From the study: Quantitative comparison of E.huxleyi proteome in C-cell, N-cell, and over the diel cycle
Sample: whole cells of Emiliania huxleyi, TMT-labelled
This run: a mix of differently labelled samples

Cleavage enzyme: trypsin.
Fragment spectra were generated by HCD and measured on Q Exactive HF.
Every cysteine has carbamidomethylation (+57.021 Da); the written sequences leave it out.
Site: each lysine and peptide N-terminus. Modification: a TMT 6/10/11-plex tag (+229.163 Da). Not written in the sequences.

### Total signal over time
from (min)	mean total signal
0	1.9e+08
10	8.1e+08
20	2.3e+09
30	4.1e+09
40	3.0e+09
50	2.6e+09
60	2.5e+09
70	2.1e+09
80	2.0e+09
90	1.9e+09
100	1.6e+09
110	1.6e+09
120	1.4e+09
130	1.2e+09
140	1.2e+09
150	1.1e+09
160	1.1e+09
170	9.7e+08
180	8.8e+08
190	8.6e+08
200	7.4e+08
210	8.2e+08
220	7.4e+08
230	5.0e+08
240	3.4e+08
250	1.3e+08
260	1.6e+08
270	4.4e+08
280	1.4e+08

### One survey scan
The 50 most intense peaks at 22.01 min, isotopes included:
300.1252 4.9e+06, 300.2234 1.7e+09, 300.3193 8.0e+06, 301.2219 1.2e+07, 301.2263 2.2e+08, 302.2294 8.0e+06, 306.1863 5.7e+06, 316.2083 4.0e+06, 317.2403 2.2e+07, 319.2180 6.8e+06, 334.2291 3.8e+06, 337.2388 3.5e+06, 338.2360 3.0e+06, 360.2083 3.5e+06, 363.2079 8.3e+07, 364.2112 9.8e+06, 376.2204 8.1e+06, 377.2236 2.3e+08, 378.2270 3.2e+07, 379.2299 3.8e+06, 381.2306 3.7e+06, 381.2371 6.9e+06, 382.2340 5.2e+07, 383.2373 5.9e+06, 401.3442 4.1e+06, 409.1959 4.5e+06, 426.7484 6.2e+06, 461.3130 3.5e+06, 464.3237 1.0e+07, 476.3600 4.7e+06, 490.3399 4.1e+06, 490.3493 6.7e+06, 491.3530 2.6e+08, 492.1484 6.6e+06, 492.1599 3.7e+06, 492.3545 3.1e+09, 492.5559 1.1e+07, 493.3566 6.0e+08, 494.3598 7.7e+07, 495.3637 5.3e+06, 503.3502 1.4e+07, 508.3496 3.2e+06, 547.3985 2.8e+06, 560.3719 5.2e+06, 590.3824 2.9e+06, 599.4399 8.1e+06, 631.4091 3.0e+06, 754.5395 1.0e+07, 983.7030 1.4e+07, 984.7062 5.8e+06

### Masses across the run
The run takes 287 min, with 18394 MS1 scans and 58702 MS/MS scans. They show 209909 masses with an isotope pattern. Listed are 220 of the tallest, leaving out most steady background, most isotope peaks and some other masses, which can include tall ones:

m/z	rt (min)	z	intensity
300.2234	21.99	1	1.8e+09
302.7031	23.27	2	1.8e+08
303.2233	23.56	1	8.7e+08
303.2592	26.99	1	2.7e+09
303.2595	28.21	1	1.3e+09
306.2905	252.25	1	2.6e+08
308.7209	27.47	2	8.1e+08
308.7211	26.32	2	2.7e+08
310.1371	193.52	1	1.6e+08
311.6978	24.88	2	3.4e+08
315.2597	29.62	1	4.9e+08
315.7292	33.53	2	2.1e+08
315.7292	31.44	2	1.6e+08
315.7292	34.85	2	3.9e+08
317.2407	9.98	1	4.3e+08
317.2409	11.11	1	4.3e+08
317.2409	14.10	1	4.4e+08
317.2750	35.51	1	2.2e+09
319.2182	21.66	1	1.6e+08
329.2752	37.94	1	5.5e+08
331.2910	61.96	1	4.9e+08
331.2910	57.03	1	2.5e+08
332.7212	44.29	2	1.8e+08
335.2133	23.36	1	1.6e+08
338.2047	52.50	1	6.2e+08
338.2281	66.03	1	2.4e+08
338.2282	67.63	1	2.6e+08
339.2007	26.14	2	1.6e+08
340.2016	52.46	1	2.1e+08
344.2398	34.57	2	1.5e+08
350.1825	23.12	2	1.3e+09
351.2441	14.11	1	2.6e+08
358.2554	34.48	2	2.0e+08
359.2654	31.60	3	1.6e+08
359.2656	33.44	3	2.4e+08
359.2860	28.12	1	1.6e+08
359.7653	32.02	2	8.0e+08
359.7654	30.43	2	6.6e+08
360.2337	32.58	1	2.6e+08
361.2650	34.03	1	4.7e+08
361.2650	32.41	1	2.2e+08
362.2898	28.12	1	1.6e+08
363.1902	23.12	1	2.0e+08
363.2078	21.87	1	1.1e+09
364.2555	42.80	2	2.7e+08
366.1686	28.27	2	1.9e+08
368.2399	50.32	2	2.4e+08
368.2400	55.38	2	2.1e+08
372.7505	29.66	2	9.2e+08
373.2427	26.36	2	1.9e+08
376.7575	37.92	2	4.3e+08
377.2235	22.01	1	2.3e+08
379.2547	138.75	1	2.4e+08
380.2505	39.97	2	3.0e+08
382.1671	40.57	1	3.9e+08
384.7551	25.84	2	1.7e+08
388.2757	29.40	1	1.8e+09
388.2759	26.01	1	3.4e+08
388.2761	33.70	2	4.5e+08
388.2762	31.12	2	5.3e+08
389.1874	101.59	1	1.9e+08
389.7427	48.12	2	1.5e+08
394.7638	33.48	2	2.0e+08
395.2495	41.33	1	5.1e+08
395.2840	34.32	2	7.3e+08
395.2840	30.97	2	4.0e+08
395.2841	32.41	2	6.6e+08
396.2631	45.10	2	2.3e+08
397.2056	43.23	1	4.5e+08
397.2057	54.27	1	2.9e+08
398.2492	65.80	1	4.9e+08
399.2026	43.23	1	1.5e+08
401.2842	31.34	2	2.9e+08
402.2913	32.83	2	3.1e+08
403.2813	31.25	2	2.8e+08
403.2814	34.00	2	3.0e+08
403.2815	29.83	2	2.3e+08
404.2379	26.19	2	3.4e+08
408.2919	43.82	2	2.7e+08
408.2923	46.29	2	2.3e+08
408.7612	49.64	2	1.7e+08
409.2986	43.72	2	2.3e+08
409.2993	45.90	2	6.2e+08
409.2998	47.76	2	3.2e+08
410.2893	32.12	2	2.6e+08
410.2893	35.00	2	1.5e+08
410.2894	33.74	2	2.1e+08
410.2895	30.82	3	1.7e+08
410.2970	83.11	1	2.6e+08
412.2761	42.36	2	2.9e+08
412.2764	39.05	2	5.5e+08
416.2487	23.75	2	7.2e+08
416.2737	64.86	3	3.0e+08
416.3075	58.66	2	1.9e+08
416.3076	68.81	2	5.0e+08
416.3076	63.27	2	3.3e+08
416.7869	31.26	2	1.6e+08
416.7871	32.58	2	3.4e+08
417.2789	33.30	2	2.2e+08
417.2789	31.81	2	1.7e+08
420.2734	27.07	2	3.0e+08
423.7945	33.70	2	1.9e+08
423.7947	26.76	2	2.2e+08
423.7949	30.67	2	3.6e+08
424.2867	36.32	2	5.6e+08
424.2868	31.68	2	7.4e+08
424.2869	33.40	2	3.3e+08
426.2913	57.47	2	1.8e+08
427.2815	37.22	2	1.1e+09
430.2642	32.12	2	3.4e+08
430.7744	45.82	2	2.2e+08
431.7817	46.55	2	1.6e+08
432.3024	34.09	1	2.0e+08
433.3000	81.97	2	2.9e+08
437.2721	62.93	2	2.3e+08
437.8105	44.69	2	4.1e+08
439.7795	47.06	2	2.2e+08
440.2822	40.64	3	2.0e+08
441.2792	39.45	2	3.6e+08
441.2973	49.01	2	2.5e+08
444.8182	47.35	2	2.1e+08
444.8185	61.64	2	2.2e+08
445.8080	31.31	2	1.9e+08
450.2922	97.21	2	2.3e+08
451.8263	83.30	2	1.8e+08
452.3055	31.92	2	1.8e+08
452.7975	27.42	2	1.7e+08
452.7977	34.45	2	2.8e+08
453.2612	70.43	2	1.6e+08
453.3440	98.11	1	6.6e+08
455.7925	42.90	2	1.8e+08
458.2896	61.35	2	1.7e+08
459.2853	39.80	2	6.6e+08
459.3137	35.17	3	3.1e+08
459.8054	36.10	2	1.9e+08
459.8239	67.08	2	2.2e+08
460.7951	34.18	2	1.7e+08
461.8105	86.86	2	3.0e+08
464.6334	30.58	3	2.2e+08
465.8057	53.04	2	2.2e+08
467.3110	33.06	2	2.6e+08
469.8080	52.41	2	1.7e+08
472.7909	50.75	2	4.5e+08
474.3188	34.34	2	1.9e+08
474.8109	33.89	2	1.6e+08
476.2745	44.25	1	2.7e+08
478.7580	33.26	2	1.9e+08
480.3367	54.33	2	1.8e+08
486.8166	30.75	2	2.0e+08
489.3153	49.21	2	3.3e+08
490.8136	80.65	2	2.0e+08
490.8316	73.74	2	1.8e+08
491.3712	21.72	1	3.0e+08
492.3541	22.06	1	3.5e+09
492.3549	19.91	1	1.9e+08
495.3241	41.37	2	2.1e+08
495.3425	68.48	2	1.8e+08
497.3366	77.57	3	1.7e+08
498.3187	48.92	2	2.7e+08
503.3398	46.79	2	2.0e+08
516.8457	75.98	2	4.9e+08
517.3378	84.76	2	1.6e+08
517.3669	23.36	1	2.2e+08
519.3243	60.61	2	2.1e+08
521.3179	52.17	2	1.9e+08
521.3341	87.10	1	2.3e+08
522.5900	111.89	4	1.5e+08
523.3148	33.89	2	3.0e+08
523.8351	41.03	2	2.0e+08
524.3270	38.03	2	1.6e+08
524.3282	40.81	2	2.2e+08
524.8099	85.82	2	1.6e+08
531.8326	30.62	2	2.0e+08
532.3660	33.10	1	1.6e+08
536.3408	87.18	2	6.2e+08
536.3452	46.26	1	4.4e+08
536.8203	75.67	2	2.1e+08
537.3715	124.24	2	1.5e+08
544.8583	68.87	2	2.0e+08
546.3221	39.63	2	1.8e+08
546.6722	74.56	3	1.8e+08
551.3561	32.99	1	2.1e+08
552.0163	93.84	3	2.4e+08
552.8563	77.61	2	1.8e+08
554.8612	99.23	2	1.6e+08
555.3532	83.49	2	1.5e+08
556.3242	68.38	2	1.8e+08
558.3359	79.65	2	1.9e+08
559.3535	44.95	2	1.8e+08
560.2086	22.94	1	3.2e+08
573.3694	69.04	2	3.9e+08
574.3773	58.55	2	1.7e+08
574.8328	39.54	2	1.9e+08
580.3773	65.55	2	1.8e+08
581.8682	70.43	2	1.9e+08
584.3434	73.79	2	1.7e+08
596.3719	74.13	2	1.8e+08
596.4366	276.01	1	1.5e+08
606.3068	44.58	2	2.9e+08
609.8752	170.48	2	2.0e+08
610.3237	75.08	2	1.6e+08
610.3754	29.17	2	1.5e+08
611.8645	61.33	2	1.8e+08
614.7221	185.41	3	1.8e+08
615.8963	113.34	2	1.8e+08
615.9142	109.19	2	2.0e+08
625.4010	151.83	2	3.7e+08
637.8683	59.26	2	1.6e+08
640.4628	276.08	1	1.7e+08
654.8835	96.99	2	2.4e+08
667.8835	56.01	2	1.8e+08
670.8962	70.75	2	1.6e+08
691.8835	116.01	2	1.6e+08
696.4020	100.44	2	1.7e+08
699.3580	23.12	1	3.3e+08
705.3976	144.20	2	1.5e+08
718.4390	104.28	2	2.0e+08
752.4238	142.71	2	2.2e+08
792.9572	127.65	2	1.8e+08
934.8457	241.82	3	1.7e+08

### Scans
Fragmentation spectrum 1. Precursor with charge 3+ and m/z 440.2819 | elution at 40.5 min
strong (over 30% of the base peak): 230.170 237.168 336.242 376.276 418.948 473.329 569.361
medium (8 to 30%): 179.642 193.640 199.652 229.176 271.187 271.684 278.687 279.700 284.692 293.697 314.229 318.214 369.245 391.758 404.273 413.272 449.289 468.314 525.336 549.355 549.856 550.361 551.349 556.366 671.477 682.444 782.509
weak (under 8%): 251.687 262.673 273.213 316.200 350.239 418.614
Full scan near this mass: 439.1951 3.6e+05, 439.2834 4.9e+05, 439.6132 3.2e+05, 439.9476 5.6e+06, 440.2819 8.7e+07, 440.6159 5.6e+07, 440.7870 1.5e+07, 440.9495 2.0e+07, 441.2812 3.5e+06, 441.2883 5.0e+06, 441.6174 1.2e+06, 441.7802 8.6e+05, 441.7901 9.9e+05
What each peak is:
- 193.640: b1(2+)
- 230.170: intact tag
- 237.168: y2(2+)
- 284.692: b3-18(2+)
- 293.697: b3(2+)
- 350.239: b4(2+)
- 376.276: y1
- 418.948: precursor-64(3+)
- 468.314: b2-17
- 473.329: y2
- 556.366: y3-64
- 569.361: b3-17
- 682.444: b4-17
- 782.509: b5-64
Sequence: RVTIM(+15.99)PK (confidence 0.99)

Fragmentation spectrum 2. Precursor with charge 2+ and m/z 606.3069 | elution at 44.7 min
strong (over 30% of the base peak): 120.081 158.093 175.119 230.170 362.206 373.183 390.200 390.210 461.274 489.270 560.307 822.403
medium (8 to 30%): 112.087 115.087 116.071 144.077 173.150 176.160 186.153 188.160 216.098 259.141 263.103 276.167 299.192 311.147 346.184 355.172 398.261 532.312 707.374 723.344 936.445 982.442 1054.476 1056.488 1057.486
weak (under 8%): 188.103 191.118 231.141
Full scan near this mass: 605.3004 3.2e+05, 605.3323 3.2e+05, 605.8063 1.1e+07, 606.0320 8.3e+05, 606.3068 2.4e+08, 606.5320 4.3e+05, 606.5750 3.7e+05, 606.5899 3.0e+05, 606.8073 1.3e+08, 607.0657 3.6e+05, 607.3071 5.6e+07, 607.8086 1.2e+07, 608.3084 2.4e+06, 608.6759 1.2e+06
What each peak is:
- 112.087: imm. R-17
- 120.081: imm. F
- 158.093: y1-17
- 175.119: y1
- 188.103: int. NT-28
- 216.098: int. NT
- 230.170: intact tag
- 259.141: y2-17
- 263.103: int. FD
- 276.167: y2
- 362.206: a1
- 373.183: y3-17
- 390.200: b1
- 390.210: y3
- 461.274: a2
- 489.270: b2
- 532.312: a3
- 560.307: b3
- 707.374: b4
- 723.344: y6
- 822.403: b5
- 936.445: b6
Sequence: CVAFDNTR (confidence 0.99)

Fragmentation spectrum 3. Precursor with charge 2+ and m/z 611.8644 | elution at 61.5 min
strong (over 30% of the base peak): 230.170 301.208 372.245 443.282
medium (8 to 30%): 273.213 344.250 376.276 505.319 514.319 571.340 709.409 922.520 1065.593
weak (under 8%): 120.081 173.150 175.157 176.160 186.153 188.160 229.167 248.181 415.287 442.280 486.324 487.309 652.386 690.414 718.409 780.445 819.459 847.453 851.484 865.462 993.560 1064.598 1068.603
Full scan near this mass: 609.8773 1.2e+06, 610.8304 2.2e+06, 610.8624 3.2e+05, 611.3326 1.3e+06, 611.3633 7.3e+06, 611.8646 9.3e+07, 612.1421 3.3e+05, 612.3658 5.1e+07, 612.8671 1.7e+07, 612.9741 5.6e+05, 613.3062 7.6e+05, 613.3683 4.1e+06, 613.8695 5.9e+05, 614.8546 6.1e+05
What each peak is:
- 120.081: imm. F
- 230.170: intact tag
- 273.213: a1
- 301.208: b1
- 344.250: a2
- 372.245: b2
- 376.276: y1
- 415.287: a3
- 443.282: b3
- 486.324: a4
- 487.309: y2-18
- 505.319: y2
- 514.319: b4
- 571.340: b5
- 652.386: y3
- 690.414: a6
- 709.409: y4
- 718.409: b6
- 780.445: y5
- 819.459: a7
- 847.453: b7
- 851.484: y6
- 922.520: y7
Sequence: AAAAGFEK (confidence 0.99)

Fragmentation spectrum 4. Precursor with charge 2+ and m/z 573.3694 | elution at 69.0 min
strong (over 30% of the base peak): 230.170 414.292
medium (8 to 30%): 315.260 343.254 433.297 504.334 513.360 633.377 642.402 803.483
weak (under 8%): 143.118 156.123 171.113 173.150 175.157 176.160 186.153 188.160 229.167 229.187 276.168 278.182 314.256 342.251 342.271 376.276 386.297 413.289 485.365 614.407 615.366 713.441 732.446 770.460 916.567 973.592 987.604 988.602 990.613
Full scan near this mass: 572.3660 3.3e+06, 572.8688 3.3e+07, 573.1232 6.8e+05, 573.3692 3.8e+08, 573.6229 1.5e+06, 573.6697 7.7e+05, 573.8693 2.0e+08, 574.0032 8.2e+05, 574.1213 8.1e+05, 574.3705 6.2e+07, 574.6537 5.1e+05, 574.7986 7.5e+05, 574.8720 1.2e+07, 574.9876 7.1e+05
What each peak is:
- 143.118: int. AV-28
- 171.113: int. AV
- 230.170: intact tag
- 315.260: a1
- 343.254: b1
- 376.276: y1
- 386.297: a2
- 414.292: b2
- 433.297: y2
- 485.365: a3
- 504.334: y3
- 513.360: b3
- 614.407: a4
- 615.366: y4-18
- 633.377: y4
- 642.402: b4
- 713.441: b5
- 732.446: y5
- 770.460: b6
- 803.483: y6
Sequence: IAVEAGK (confidence 0.99)

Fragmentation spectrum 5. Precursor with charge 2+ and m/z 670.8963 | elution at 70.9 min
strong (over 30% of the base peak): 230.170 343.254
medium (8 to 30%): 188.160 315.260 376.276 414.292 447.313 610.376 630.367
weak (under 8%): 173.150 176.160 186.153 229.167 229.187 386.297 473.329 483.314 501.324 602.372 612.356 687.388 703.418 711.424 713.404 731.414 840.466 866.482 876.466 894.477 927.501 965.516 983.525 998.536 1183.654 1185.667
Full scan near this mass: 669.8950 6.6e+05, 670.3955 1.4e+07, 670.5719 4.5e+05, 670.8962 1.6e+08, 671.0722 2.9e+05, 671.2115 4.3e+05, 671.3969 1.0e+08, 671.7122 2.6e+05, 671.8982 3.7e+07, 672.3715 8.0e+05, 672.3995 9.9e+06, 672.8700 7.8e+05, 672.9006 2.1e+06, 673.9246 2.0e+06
What each peak is:
- 230.170: intact tag
- 315.260: a1
- 343.254: b1
- 376.276: y1
- 386.297: a2
- 414.292: b2
- 447.313: y2
- 473.329: a3
- 483.314: b3-18
- 501.324: b3
- 602.372: a4
- 610.376: y3
- 612.356: b4-18
- 630.367: b4
- 703.418: a5
- 711.424: y4
- 713.404: b5-18
- 731.414: b5
- 840.466: y5
- 866.482: a6
- 876.466: b6-18
- 894.477: b6
- 927.501: y6
- 965.516: b7
- 998.536: y7
Sequence: LASETYAK (confidence 0.99)

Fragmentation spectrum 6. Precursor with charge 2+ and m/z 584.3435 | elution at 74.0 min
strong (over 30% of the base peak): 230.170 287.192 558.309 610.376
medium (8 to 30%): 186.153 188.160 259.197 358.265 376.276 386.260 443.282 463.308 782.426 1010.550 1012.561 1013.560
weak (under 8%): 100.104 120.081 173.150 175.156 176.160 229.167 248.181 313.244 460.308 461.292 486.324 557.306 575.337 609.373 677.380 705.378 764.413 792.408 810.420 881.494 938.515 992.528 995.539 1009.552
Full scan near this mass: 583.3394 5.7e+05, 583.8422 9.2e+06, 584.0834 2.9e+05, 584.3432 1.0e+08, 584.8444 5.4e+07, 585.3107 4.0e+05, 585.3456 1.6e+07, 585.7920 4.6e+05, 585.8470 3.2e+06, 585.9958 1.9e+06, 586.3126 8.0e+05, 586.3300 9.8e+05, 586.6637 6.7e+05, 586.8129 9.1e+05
What each peak is:
- 120.081: imm. F
- 230.170: intact tag
- 259.197: a1
- 287.192: b1
- 358.265: a2
- 376.276: y1
- 386.260: b2
- 443.282: b3
- 463.308: y2
- 558.309: b4
- 575.337: precursor-18(2+)
- 610.376: y3
- 677.380: a5
- 705.378: b5
- 764.413: y5-18
- 782.426: y5
- 792.408: b6
- 881.494: y6
Sequence: GVGDFSK (confidence 0.99)

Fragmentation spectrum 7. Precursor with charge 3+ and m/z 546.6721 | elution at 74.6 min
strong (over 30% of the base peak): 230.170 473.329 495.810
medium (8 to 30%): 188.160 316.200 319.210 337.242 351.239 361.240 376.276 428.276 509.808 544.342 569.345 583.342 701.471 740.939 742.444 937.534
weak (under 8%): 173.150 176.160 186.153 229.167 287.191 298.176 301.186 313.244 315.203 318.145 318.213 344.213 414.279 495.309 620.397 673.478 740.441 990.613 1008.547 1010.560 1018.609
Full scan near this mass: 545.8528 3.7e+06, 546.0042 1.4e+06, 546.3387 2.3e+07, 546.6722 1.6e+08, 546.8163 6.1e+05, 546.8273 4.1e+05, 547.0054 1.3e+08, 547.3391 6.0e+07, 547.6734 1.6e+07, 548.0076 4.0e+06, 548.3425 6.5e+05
What each peak is:
- 230.170: intact tag
- 287.191: b1
- 318.145: int. PGY
- 344.213: b2
- 351.239: b3(2+)
- 376.276: y1
- 428.276: b5(2+)
- 473.329: y2
- 509.808: b6(2+)
- 583.342: b7(2+)
- 620.397: y3
- 673.478: a3
- 701.471: b3
- 937.534: y6
- 990.613: a6
- 1018.609: b6
Sequence: GGKPGYFPK (confidence 0.99)

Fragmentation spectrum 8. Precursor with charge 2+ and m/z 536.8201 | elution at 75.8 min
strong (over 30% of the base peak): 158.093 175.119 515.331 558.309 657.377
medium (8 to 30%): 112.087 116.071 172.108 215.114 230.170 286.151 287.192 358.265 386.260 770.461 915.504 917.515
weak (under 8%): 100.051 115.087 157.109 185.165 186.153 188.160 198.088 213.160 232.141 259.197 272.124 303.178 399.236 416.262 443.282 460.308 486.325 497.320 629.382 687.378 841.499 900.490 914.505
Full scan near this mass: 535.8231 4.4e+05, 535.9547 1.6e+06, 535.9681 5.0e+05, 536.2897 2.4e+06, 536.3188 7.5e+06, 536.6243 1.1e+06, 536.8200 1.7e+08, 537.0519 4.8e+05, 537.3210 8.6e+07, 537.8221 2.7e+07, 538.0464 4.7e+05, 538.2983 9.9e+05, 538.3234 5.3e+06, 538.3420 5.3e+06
What each peak is:
- 112.087: imm. R-17
- 157.109: y1-18
- 158.093: y1-17
- 175.119: y1
- 185.165: int. VL-28
- 213.160: int. VL
- 215.114: y2-17
- 230.170: intact tag
- 232.141: y2
- 259.197: a1
- 272.124: int. VGD
- 286.151: y3-17
- 287.192: b1
- 303.178: y3
- 358.265: a2
- 386.260: b2
- 399.236: y4-17
- 416.262: y4
- 443.282: b3
- 515.331: y5
- 558.309: b4
- 629.382: a5
- 657.377: b5
- 687.378: y7
- 770.461: b6
- 841.499: b7
Sequence: GVGDVLAGR (confidence 0.99)

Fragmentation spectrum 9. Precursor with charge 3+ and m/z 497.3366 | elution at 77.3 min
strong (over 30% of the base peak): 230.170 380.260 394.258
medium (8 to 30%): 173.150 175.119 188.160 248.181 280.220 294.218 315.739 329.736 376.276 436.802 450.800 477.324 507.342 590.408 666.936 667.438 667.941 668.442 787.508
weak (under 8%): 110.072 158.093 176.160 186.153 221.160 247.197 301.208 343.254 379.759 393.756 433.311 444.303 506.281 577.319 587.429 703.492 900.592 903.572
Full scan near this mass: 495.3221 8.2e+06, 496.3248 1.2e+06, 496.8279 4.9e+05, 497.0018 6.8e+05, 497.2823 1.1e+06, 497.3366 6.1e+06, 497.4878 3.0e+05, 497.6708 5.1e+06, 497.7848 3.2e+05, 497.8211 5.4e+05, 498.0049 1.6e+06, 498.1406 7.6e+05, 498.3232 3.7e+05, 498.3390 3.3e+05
What each peak is:
- 230.170: intact tag
- 294.218: b1(2+)
- 329.736: b2(2+)
- 376.276: y1
- 394.258: b3(2+)
- 450.800: b4(2+)
- 477.324: y2
- 507.342: b5(2+)
- 587.429: b1
- 590.408: y3
- 703.492: y4
- 787.508: b3
- 900.592: b4
- 903.572: y6
Sequence: KAEILTK (confidence 0.99)

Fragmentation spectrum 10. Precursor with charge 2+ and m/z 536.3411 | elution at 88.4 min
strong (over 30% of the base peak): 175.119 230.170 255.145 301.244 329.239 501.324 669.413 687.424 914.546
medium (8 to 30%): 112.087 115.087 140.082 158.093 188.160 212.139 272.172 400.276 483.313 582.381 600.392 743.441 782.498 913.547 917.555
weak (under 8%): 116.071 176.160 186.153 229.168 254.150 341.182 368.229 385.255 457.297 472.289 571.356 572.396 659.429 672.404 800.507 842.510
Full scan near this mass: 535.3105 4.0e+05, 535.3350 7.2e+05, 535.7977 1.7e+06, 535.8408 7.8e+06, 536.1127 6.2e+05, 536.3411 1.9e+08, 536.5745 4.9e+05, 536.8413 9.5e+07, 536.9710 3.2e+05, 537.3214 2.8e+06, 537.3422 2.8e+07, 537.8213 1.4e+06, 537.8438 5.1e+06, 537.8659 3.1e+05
What each peak is:
- 112.087: imm. R-17
- 158.093: y1-17
- 175.119: y1
- 230.170: intact tag
- 255.145: y2-17
- 272.172: y2
- 301.244: a1
- 329.239: b1
- 368.229: y3-17
- 385.255: y3
- 400.276: b2
- 472.289: y4
- 483.313: b3-18
- 501.324: b3
- 571.356: y5
- 572.396: a4
- 582.381: b4-18
- 600.392: b4
- 659.429: a5
- 669.413: b5-18
- 672.404: y6
- 687.424: b5
- 743.441: y7
- 782.498: b6-18
- 800.507: b6
Sequence: VATVSLPR (confidence 0.99)

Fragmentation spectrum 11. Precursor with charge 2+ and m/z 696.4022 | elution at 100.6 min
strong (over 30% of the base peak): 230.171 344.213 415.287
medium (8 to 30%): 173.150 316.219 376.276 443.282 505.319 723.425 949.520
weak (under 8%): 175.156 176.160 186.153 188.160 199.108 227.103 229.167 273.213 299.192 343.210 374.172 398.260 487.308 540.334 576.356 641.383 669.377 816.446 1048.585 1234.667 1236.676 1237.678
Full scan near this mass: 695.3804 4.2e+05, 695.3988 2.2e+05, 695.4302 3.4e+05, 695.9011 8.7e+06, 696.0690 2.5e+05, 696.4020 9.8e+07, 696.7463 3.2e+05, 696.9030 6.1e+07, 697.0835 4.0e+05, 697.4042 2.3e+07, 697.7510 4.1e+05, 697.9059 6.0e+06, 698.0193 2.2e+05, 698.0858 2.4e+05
What each peak is:
- 199.108: int. PE-28
- 227.103: int. PE
- 230.171: intact tag
- 316.219: a1
- 344.213: b1
- 374.172: int. PEF
- 376.276: y1
- 415.287: a2
- 443.282: b2
- 487.308: y2-18
- 505.319: y2
- 540.334: b3
- 576.356: y3
- 641.383: a4
- 669.377: b4
- 723.425: y4
- 816.446: b5
- 949.520: y6
- 1048.585: y7
Sequence: NVPEFAEK (confidence 0.99)

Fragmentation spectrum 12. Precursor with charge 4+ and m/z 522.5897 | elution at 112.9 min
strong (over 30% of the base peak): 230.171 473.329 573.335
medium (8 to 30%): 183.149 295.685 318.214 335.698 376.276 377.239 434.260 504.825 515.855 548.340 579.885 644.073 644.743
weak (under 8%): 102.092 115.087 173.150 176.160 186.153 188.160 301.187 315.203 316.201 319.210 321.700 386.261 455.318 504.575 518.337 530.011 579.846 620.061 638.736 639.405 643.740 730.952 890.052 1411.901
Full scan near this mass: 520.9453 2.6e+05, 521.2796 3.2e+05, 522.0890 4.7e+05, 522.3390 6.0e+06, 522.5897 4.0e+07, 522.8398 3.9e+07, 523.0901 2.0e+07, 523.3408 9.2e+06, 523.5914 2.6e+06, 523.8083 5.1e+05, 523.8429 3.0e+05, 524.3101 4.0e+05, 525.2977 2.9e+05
What each peak is:
- 230.171: intact tag
- 295.685: b3(2+)
- 376.276: y1
- 377.239: b1
- 434.260: b2
- 455.318: y2-18
- 473.329: y2
- 515.855: y5(2+)
- 518.337: precursor-17(4+)
- 573.335: b3-17
- 579.846: b9(2+)
- 579.885: y7(2+)
Sequence: FGRP(+15.99)LLGATVKPK (confidence 0.70) / something else (confidence 0.30)

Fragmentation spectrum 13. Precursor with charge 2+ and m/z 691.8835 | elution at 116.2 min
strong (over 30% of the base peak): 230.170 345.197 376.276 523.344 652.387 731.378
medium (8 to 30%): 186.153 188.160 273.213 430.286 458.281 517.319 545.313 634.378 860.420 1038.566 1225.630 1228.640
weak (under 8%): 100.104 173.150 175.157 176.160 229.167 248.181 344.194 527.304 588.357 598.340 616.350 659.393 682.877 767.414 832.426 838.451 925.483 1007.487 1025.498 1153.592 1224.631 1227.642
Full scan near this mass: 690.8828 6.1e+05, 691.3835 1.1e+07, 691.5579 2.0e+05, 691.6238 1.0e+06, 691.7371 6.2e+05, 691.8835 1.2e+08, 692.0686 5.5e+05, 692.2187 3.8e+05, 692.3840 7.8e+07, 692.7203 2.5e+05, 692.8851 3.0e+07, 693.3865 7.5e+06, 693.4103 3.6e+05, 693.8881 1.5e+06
What each peak is:
- 230.170: intact tag
- 345.197: b1
- 376.276: y1
- 430.286: a2
- 458.281: b2
- 517.319: a3
- 523.344: y2
- 527.304: b3-18
- 545.313: b3
- 588.357: a4
- 598.340: b4-18
- 616.350: b4
- 634.378: y3-18
- 652.387: y3
- 682.877: precursor-18(2+)
- 731.378: b5
- 767.414: y4
- 832.426: a6
- 838.451: y5
- 860.420: b6
- 925.483: y6
- 1007.487: b7
- 1038.566: y7
Sequence: DLSADEFK (confidence 0.99)

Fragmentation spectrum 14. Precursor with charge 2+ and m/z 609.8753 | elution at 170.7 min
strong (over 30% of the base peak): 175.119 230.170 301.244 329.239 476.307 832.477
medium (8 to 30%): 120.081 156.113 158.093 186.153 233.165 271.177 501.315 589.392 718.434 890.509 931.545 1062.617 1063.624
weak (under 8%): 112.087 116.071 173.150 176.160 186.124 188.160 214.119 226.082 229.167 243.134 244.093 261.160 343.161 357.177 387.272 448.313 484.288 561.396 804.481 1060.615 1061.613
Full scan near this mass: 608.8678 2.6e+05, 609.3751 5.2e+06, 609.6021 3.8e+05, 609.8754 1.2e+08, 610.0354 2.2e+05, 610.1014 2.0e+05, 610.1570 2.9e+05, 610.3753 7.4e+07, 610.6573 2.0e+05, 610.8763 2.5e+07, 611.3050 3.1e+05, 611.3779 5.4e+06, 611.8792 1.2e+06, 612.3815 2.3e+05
What each peak is:
- 112.087: imm. R-17
- 120.081: imm. F
- 158.093: y1-17
- 175.119: y1
- 186.124: int. NV-28
- 214.119: int. NV
- 226.082: int. EN-18
- 230.170: intact tag
- 233.165: int. FL-28
- 243.134: int. LE
- 244.093: int. EN
- 261.160: int. FL
- 271.177: y2-17
- 301.244: a1
- 329.239: b1
- 343.161: int. ENV
- 357.177: int. LEN
- 387.272: y3
- 448.313: a2
- 476.307: b2
- 484.288: y4-17
- 501.315: y4
- 561.396: a3
- 589.392: b3
- 718.434: b4
- 804.481: a5
- 832.477: b5
- 890.509: y7
- 931.545: b6
Sequence: VFLENVIR (confidence 0.99)

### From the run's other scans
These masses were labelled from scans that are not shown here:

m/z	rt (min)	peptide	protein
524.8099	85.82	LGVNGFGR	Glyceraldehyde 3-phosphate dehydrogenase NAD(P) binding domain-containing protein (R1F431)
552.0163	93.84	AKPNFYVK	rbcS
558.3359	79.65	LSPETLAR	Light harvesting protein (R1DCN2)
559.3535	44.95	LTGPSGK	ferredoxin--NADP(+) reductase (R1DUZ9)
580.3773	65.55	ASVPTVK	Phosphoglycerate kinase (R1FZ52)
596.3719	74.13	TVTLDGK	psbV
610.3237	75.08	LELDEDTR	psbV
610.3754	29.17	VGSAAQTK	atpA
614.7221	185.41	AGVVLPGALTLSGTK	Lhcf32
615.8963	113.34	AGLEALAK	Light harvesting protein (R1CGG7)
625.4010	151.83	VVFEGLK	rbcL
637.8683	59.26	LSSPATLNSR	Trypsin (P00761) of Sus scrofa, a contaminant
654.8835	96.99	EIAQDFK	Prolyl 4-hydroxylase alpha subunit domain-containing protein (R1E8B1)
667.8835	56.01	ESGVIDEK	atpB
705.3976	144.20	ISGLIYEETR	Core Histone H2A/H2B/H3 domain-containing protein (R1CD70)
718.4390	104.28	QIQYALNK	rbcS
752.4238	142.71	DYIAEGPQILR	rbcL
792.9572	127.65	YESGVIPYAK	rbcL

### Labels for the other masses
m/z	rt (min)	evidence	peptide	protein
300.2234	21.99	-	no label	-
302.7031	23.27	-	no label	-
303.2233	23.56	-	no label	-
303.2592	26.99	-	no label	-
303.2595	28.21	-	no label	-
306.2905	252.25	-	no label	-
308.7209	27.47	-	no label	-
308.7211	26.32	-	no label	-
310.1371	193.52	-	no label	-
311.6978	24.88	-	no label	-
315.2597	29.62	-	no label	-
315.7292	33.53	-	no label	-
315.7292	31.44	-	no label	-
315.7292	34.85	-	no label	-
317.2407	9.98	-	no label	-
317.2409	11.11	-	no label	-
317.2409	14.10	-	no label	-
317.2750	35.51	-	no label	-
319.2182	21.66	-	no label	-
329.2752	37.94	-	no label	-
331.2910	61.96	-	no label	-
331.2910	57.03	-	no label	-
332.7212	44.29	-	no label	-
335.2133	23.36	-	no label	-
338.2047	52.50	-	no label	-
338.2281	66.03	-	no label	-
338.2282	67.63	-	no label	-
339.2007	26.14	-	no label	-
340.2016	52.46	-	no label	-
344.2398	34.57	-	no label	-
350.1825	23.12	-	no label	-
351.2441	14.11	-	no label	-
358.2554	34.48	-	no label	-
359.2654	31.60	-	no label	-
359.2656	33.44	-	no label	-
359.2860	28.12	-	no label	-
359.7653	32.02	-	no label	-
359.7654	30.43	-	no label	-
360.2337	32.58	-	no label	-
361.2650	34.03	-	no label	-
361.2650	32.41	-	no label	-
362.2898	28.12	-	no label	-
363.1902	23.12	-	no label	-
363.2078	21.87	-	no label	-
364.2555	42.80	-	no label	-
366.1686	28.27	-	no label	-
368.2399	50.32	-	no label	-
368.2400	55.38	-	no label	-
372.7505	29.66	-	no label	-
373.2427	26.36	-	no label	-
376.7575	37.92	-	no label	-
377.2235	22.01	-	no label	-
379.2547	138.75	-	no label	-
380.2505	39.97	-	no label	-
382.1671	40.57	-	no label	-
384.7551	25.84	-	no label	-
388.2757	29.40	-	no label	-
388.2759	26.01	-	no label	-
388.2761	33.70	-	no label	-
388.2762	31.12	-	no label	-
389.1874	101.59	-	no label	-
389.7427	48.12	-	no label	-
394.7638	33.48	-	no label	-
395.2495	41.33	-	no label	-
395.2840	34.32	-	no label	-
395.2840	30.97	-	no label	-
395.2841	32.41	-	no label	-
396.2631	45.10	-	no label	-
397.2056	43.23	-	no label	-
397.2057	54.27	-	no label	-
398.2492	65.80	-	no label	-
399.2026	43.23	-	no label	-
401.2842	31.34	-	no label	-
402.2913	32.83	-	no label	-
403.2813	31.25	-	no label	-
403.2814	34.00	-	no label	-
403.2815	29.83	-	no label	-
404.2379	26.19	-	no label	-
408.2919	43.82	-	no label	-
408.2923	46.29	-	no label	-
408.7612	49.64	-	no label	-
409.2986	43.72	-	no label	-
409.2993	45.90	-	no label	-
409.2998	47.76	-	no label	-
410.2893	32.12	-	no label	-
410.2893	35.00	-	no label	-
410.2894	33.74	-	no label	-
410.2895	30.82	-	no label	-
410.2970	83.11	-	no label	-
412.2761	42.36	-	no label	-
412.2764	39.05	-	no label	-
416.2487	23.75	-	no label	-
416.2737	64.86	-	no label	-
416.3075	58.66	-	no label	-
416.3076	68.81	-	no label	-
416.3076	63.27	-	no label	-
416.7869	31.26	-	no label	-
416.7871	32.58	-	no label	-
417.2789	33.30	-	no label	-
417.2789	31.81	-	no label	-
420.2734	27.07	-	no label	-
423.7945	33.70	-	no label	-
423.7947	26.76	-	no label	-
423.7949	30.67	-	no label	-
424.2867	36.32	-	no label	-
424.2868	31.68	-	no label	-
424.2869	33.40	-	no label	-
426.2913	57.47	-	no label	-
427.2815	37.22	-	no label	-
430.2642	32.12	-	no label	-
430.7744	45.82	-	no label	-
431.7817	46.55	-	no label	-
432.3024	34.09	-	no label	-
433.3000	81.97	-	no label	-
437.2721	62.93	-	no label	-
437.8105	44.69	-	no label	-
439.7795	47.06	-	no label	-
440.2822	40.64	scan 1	RVTIM(+15.99)PK	Prolyl 4-hydroxylase alpha subunit domain-containing protein (R1E8B1)
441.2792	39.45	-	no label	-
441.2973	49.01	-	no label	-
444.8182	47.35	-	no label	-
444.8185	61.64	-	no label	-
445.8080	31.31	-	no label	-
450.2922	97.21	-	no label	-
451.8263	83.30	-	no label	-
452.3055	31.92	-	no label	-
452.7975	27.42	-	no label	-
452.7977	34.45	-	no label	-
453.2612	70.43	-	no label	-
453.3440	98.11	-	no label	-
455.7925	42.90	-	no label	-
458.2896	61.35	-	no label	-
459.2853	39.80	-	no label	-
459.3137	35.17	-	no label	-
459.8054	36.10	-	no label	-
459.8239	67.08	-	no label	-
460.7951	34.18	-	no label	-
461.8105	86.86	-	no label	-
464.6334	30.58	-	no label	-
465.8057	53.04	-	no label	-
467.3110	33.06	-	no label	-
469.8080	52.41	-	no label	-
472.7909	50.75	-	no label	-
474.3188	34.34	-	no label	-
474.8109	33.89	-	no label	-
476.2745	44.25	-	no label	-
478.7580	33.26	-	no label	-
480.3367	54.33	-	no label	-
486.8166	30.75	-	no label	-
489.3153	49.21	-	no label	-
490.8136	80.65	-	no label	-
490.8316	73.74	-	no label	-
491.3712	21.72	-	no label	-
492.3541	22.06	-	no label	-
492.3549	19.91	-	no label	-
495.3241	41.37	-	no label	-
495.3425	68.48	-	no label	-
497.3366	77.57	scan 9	KAEILTK	methionine adenosyltransferase (A0A7S3RWI7)
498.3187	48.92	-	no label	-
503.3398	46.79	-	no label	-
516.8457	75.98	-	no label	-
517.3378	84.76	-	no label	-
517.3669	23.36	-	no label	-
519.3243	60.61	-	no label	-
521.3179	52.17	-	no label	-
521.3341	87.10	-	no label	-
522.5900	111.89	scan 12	FGRP(+15.99)LLGATVKPK (uncertain)	rbcL, if the peptide is right
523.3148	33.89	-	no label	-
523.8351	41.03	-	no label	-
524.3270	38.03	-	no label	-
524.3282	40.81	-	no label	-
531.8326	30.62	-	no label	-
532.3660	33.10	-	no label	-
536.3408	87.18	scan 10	VATVSLPR	Trypsin (P00761) of Sus scrofa, a contaminant
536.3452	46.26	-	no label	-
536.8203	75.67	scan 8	GVGDVLAGR	EFG1
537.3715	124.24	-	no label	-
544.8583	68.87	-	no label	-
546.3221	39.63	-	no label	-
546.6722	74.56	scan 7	GGKPGYFPK	Light harvesting protein (R1CGG7)
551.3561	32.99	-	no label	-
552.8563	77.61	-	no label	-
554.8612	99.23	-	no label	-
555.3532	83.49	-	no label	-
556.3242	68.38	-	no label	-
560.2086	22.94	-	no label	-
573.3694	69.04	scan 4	IAVEAGK	Histone H2B (R1ECB0)
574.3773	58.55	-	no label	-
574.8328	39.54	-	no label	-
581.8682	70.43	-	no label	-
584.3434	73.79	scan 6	GVGDFSK	Transketolase (R1DMT8)
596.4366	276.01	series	probably an ethoxylated polymer, one of a series with steps of C2H4O	-
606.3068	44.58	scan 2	CVAFDNTR	rbcS
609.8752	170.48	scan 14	VFLENVIR	Core Histone H2A/H2B/H3 domain-containing protein (R1CD70)
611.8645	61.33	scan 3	AAAAGFEK	psbC
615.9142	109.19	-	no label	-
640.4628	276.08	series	probably an ethoxylated polymer, one of a series with steps of C2H4O	-
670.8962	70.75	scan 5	LASETYAK	Glyceraldehyde 3-phosphate dehydrogenase NAD(P) binding domain-containing protein (R1F431)
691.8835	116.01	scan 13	DLSADEFK	Lhcf75
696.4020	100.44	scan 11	NVPEFAEK	Phosphoglycerate kinase (R1FZ52)
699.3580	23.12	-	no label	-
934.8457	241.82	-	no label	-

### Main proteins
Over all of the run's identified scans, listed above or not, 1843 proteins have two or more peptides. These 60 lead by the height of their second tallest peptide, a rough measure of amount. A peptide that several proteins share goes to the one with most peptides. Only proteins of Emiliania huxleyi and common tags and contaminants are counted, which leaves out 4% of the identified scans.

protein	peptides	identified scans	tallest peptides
Histone H2B (EMIHUDRAFT_114964, R1ECB0)	13	51	3.9e+08 2.6e+08 6.6e+07
Multifunctional fusion protein (rbcS, Q4G3F3)	32	92	2.9e+08 2.4e+08 2.0e+08
Prolyl 4-hydroxylase alpha subunit domain-containing protein (EMIHUDRAFT_461181, R1E8B1)	13	29	3.4e+08 2.4e+08 2.0e+08
Ribulose bisphosphate carboxylase large chain (rbcL, Q4G3F4)	39	142	3.7e+08 2.2e+08 1.8e+08
Light harvesting protein (Lhcf21_1, R1CGG7)	28	67	1.8e+08 1.8e+08 8.1e+07
Phosphoglycerate kinase (PGK_1, R1FZ52)	31	89	1.8e+08 1.7e+08 1.4e+08
Glyceraldehyde 3-phosphate dehydrogenase NAD(P) binding domain-containing protein (EMIHUDRAFT_421124, R1F431)	44	98	1.6e+08 1.6e+08 1.5e+08
Photosystem II extrinsic protein V (psbV, Q4G368)	15	33	1.8e+08 1.6e+08 5.0e+07
Trypsin (P00761, Sus scrofa), a common contaminant	7	31	6.2e+08 1.6e+08 2.4e+07
ATP synthase subunit alpha, chloroplastic (atpA, Q4G397)	58	133	2.7e+08 1.5e+08 1.4e+08
Putative EF-1 alpha/Tu like protein (EFG1, R1FPY6)	40	125	2.1e+08 1.5e+08 1.0e+08
Core Histone H2A/H2B/H3 domain-containing protein (EMIHUDRAFT_78418, R1CD70)	3	10	2.0e+08 1.5e+08 4.9e+06
Histone H4 (EMIHUDRAFT_108043, R1BB62)	10	33	1.5e+08 1.4e+08 6.8e+07
Histone H2A (EMIHUDRAFT_66170, R1DP38)	24	47	2.4e+08 1.3e+08 7.3e+07
Uncharacterized protein (EMIHUDRAFT_415031, R1DMT6)	15	38	1.3e+08 1.3e+08 3.5e+07
Light harvesting protein (Lhcf32, R1CP00)	30	110	1.8e+08 1.2e+08 1.2e+08
ferredoxin--NADP(+) reductase (EMIHUDRAFT_432385, R1DUZ9)	31	67	1.8e+08 1.2e+08 6.4e+07
Uncharacterized protein (EMIHUDRAFT_437557, R1DS80)	20	45	1.4e+08 1.2e+08 1.1e+08
Uncharacterized protein (EMIHUDRAFT_470138, R1CA24)	12	44	1.2e+08 1.2e+08 8.3e+07
ATP synthase subunit beta, chloroplastic (atpB, Q4G3C8)	56	148	1.8e+08 1.1e+08 8.9e+07
Transketolase (EMIHUDRAFT_437959, R1DMT8)	39	106	1.7e+08 1.1e+08 8.8e+07
methionine adenosyltransferase (EHUX00137_LOCUS9428, A0A7S3RWI7)	40	96	1.7e+08 1.1e+08 7.8e+07
Actin/actin-like protein alternative (ACT-1, R1FBF9)	32	84	1.2e+08 1.1e+08 7.3e+07
Adenosylhomocysteinase (EHUX00137_LOCUS45828, A0A6V2YQE6)	59	141	1.0e+08 1.0e+08 7.2e+07
Light harvesting protein (Lhcf75, R1EFU9)	24	41	1.6e+08 9.7e+07 3.9e+07
Heat shock protein 70 (EMIHUDRAFT_442092, R1F8P6)	60	139	1.1e+08 9.3e+07 9.1e+07
Photosystem II D2 protein (psbD, Q4G395)	8	21	1.1e+08 9.3e+07 5.1e+07
Protein disulfide-isomerase-like protein EhSep2 (SEP2, Q50KB1)	13	23	8.8e+07 8.8e+07 7.0e+07
Elongation factor Tu, chloroplastic (tufA, Q4G342)	25	68	1.2e+08 8.7e+07 5.9e+07
Light harvesting protein (EMIHUDRAFT_447013, R1FSK3)	9	30	1.3e+08 8.5e+07 6.6e+07
Rieske domain-containing protein (EMIHUDRAFT_432789, R1BIT6)	17	39	1.1e+08 8.4e+07 5.8e+07
fructose-bisphosphate aldolase (EMIHUDRAFT_436550, R1E5X1)	32	54	1.0e+08 8.2e+07 1.4e+07
Oxygen-evolving enhancer protein 1 of photosystem II (PSBO_2, R1D369)	24	77	9.2e+07 8.1e+07 5.7e+07
Photosystem II CP43 reaction center protein (psbC, Q4G396)	19	49	1.8e+08 7.7e+07 4.9e+07
ATP synthase subunit alpha (EHUX00137_LOCUS32201, A0A6S9XZE1)	33	78	1.1e+08 7.4e+07 7.1e+07
Photosystem II Psb31 protein domain-containing protein (EHUX00137_LOCUS14896, A0A7S3S662)	10	26	8.0e+07 7.2e+07 7.2e+07
Light harvesting protein (Lhcf24, R1DAV6)	25	57	1.1e+08 7.1e+07 6.7e+07
Tr-type G domain-containing protein (EHUX00137_LOCUS26788, A0A6U8P4X7)	41	90	8.4e+07 6.9e+07 5.9e+07
Photosystem II 12 kDa extrinsic protein (EHUX00137_LOCUS38359, A0A6V2VZD9)	9	32	9.4e+07 6.9e+07 1.9e+07
Light harvesting protein (Lhcf15_1, R1CMT6)	19	41	1.2e+08 6.8e+07 5.1e+07
Photosystem II CP47 reaction center protein (psbB, Q4G3C5)	31	74	1.1e+08 6.4e+07 4.2e+07
Cytochrome b559 subunit alpha (psbE, Q4G380)	3	7	1.0e+08 6.4e+07 0
Uncharacterized protein (EMIHUDRAFT_99428, R1F9Q5)	37	67	8.3e+07 6.2e+07 4.8e+07
Uncharacterized protein (EHUX00137_LOCUS36808, A0A7S3WYB4)	19	37	6.7e+07 6.2e+07 4.1e+07
ATP synthase subunit b, chloroplastic (atpF, Q4G399)	13	32	6.7e+07 6.2e+07 6.2e+07
Peptidyl-prolyl cis-trans isomerase (EMIHUDRAFT_369290, R1EAT3)	10	27	8.2e+07 6.2e+07 4.9e+07
F-ATPase gamma subunit (ATPase, R1DKU4)	31	66	6.8e+07 5.8e+07 4.7e+07
ATP synthase subunit delta, chloroplastic (atpD, Q4G398)	22	42	6.9e+07 5.8e+07 5.0e+07
Light harvesting protein (Lhcf27, R1EGM0)	21	42	7.5e+07 5.8e+07 2.3e+07
Uncharacterized protein (EMIHUDRAFT_444671, R1CD24)	14	35	6.7e+07 5.6e+07 3.7e+07
H(+)-transporting two-sector ATPase (ATPVA, R1FNW2)	48	108	5.8e+07 5.5e+07 4.5e+07
Light harvesting protein (Lhcf10_2, R1DCN2)	15	38	1.9e+08 5.5e+07 5.2e+07
Uncharacterized protein (EMIHUDRAFT_458081, R1CKY8)	8	23	6.1e+07 5.3e+07 5.1e+07
Chaperone protein dnaK (dnaK, Q4G366)	63	105	7.4e+07 5.2e+07 3.8e+07
GS catalytic domain-containing protein (EHUX00137_LOCUS23940, A0A7S3SNW3)	34	61	7.0e+07 5.2e+07 4.6e+07
ATP synthase subunit b', chloroplastic (atpF2, Q4G3A0)	11	25	6.8e+07 5.2e+07 5.1e+07
Photosystem I reaction center subunit II (psaD, Q4G369)	11	28	5.7e+07 5.1e+07 3.9e+07
Photosystem II protein D1 (psbA, Q4G3F2)	9	19	5.7e+07 4.9e+07 4.2e+07
V-type proton ATPase subunit G (EHUX00137_LOCUS30703, A0A7S3T1K7)	5	18	5.1e+07 4.9e+07 2.5e+07
Calmodulin (EHUX00137_LOCUS20124, A0A7S3WEU1)	8	15	5.0e+07 4.9e+07 3.9e+07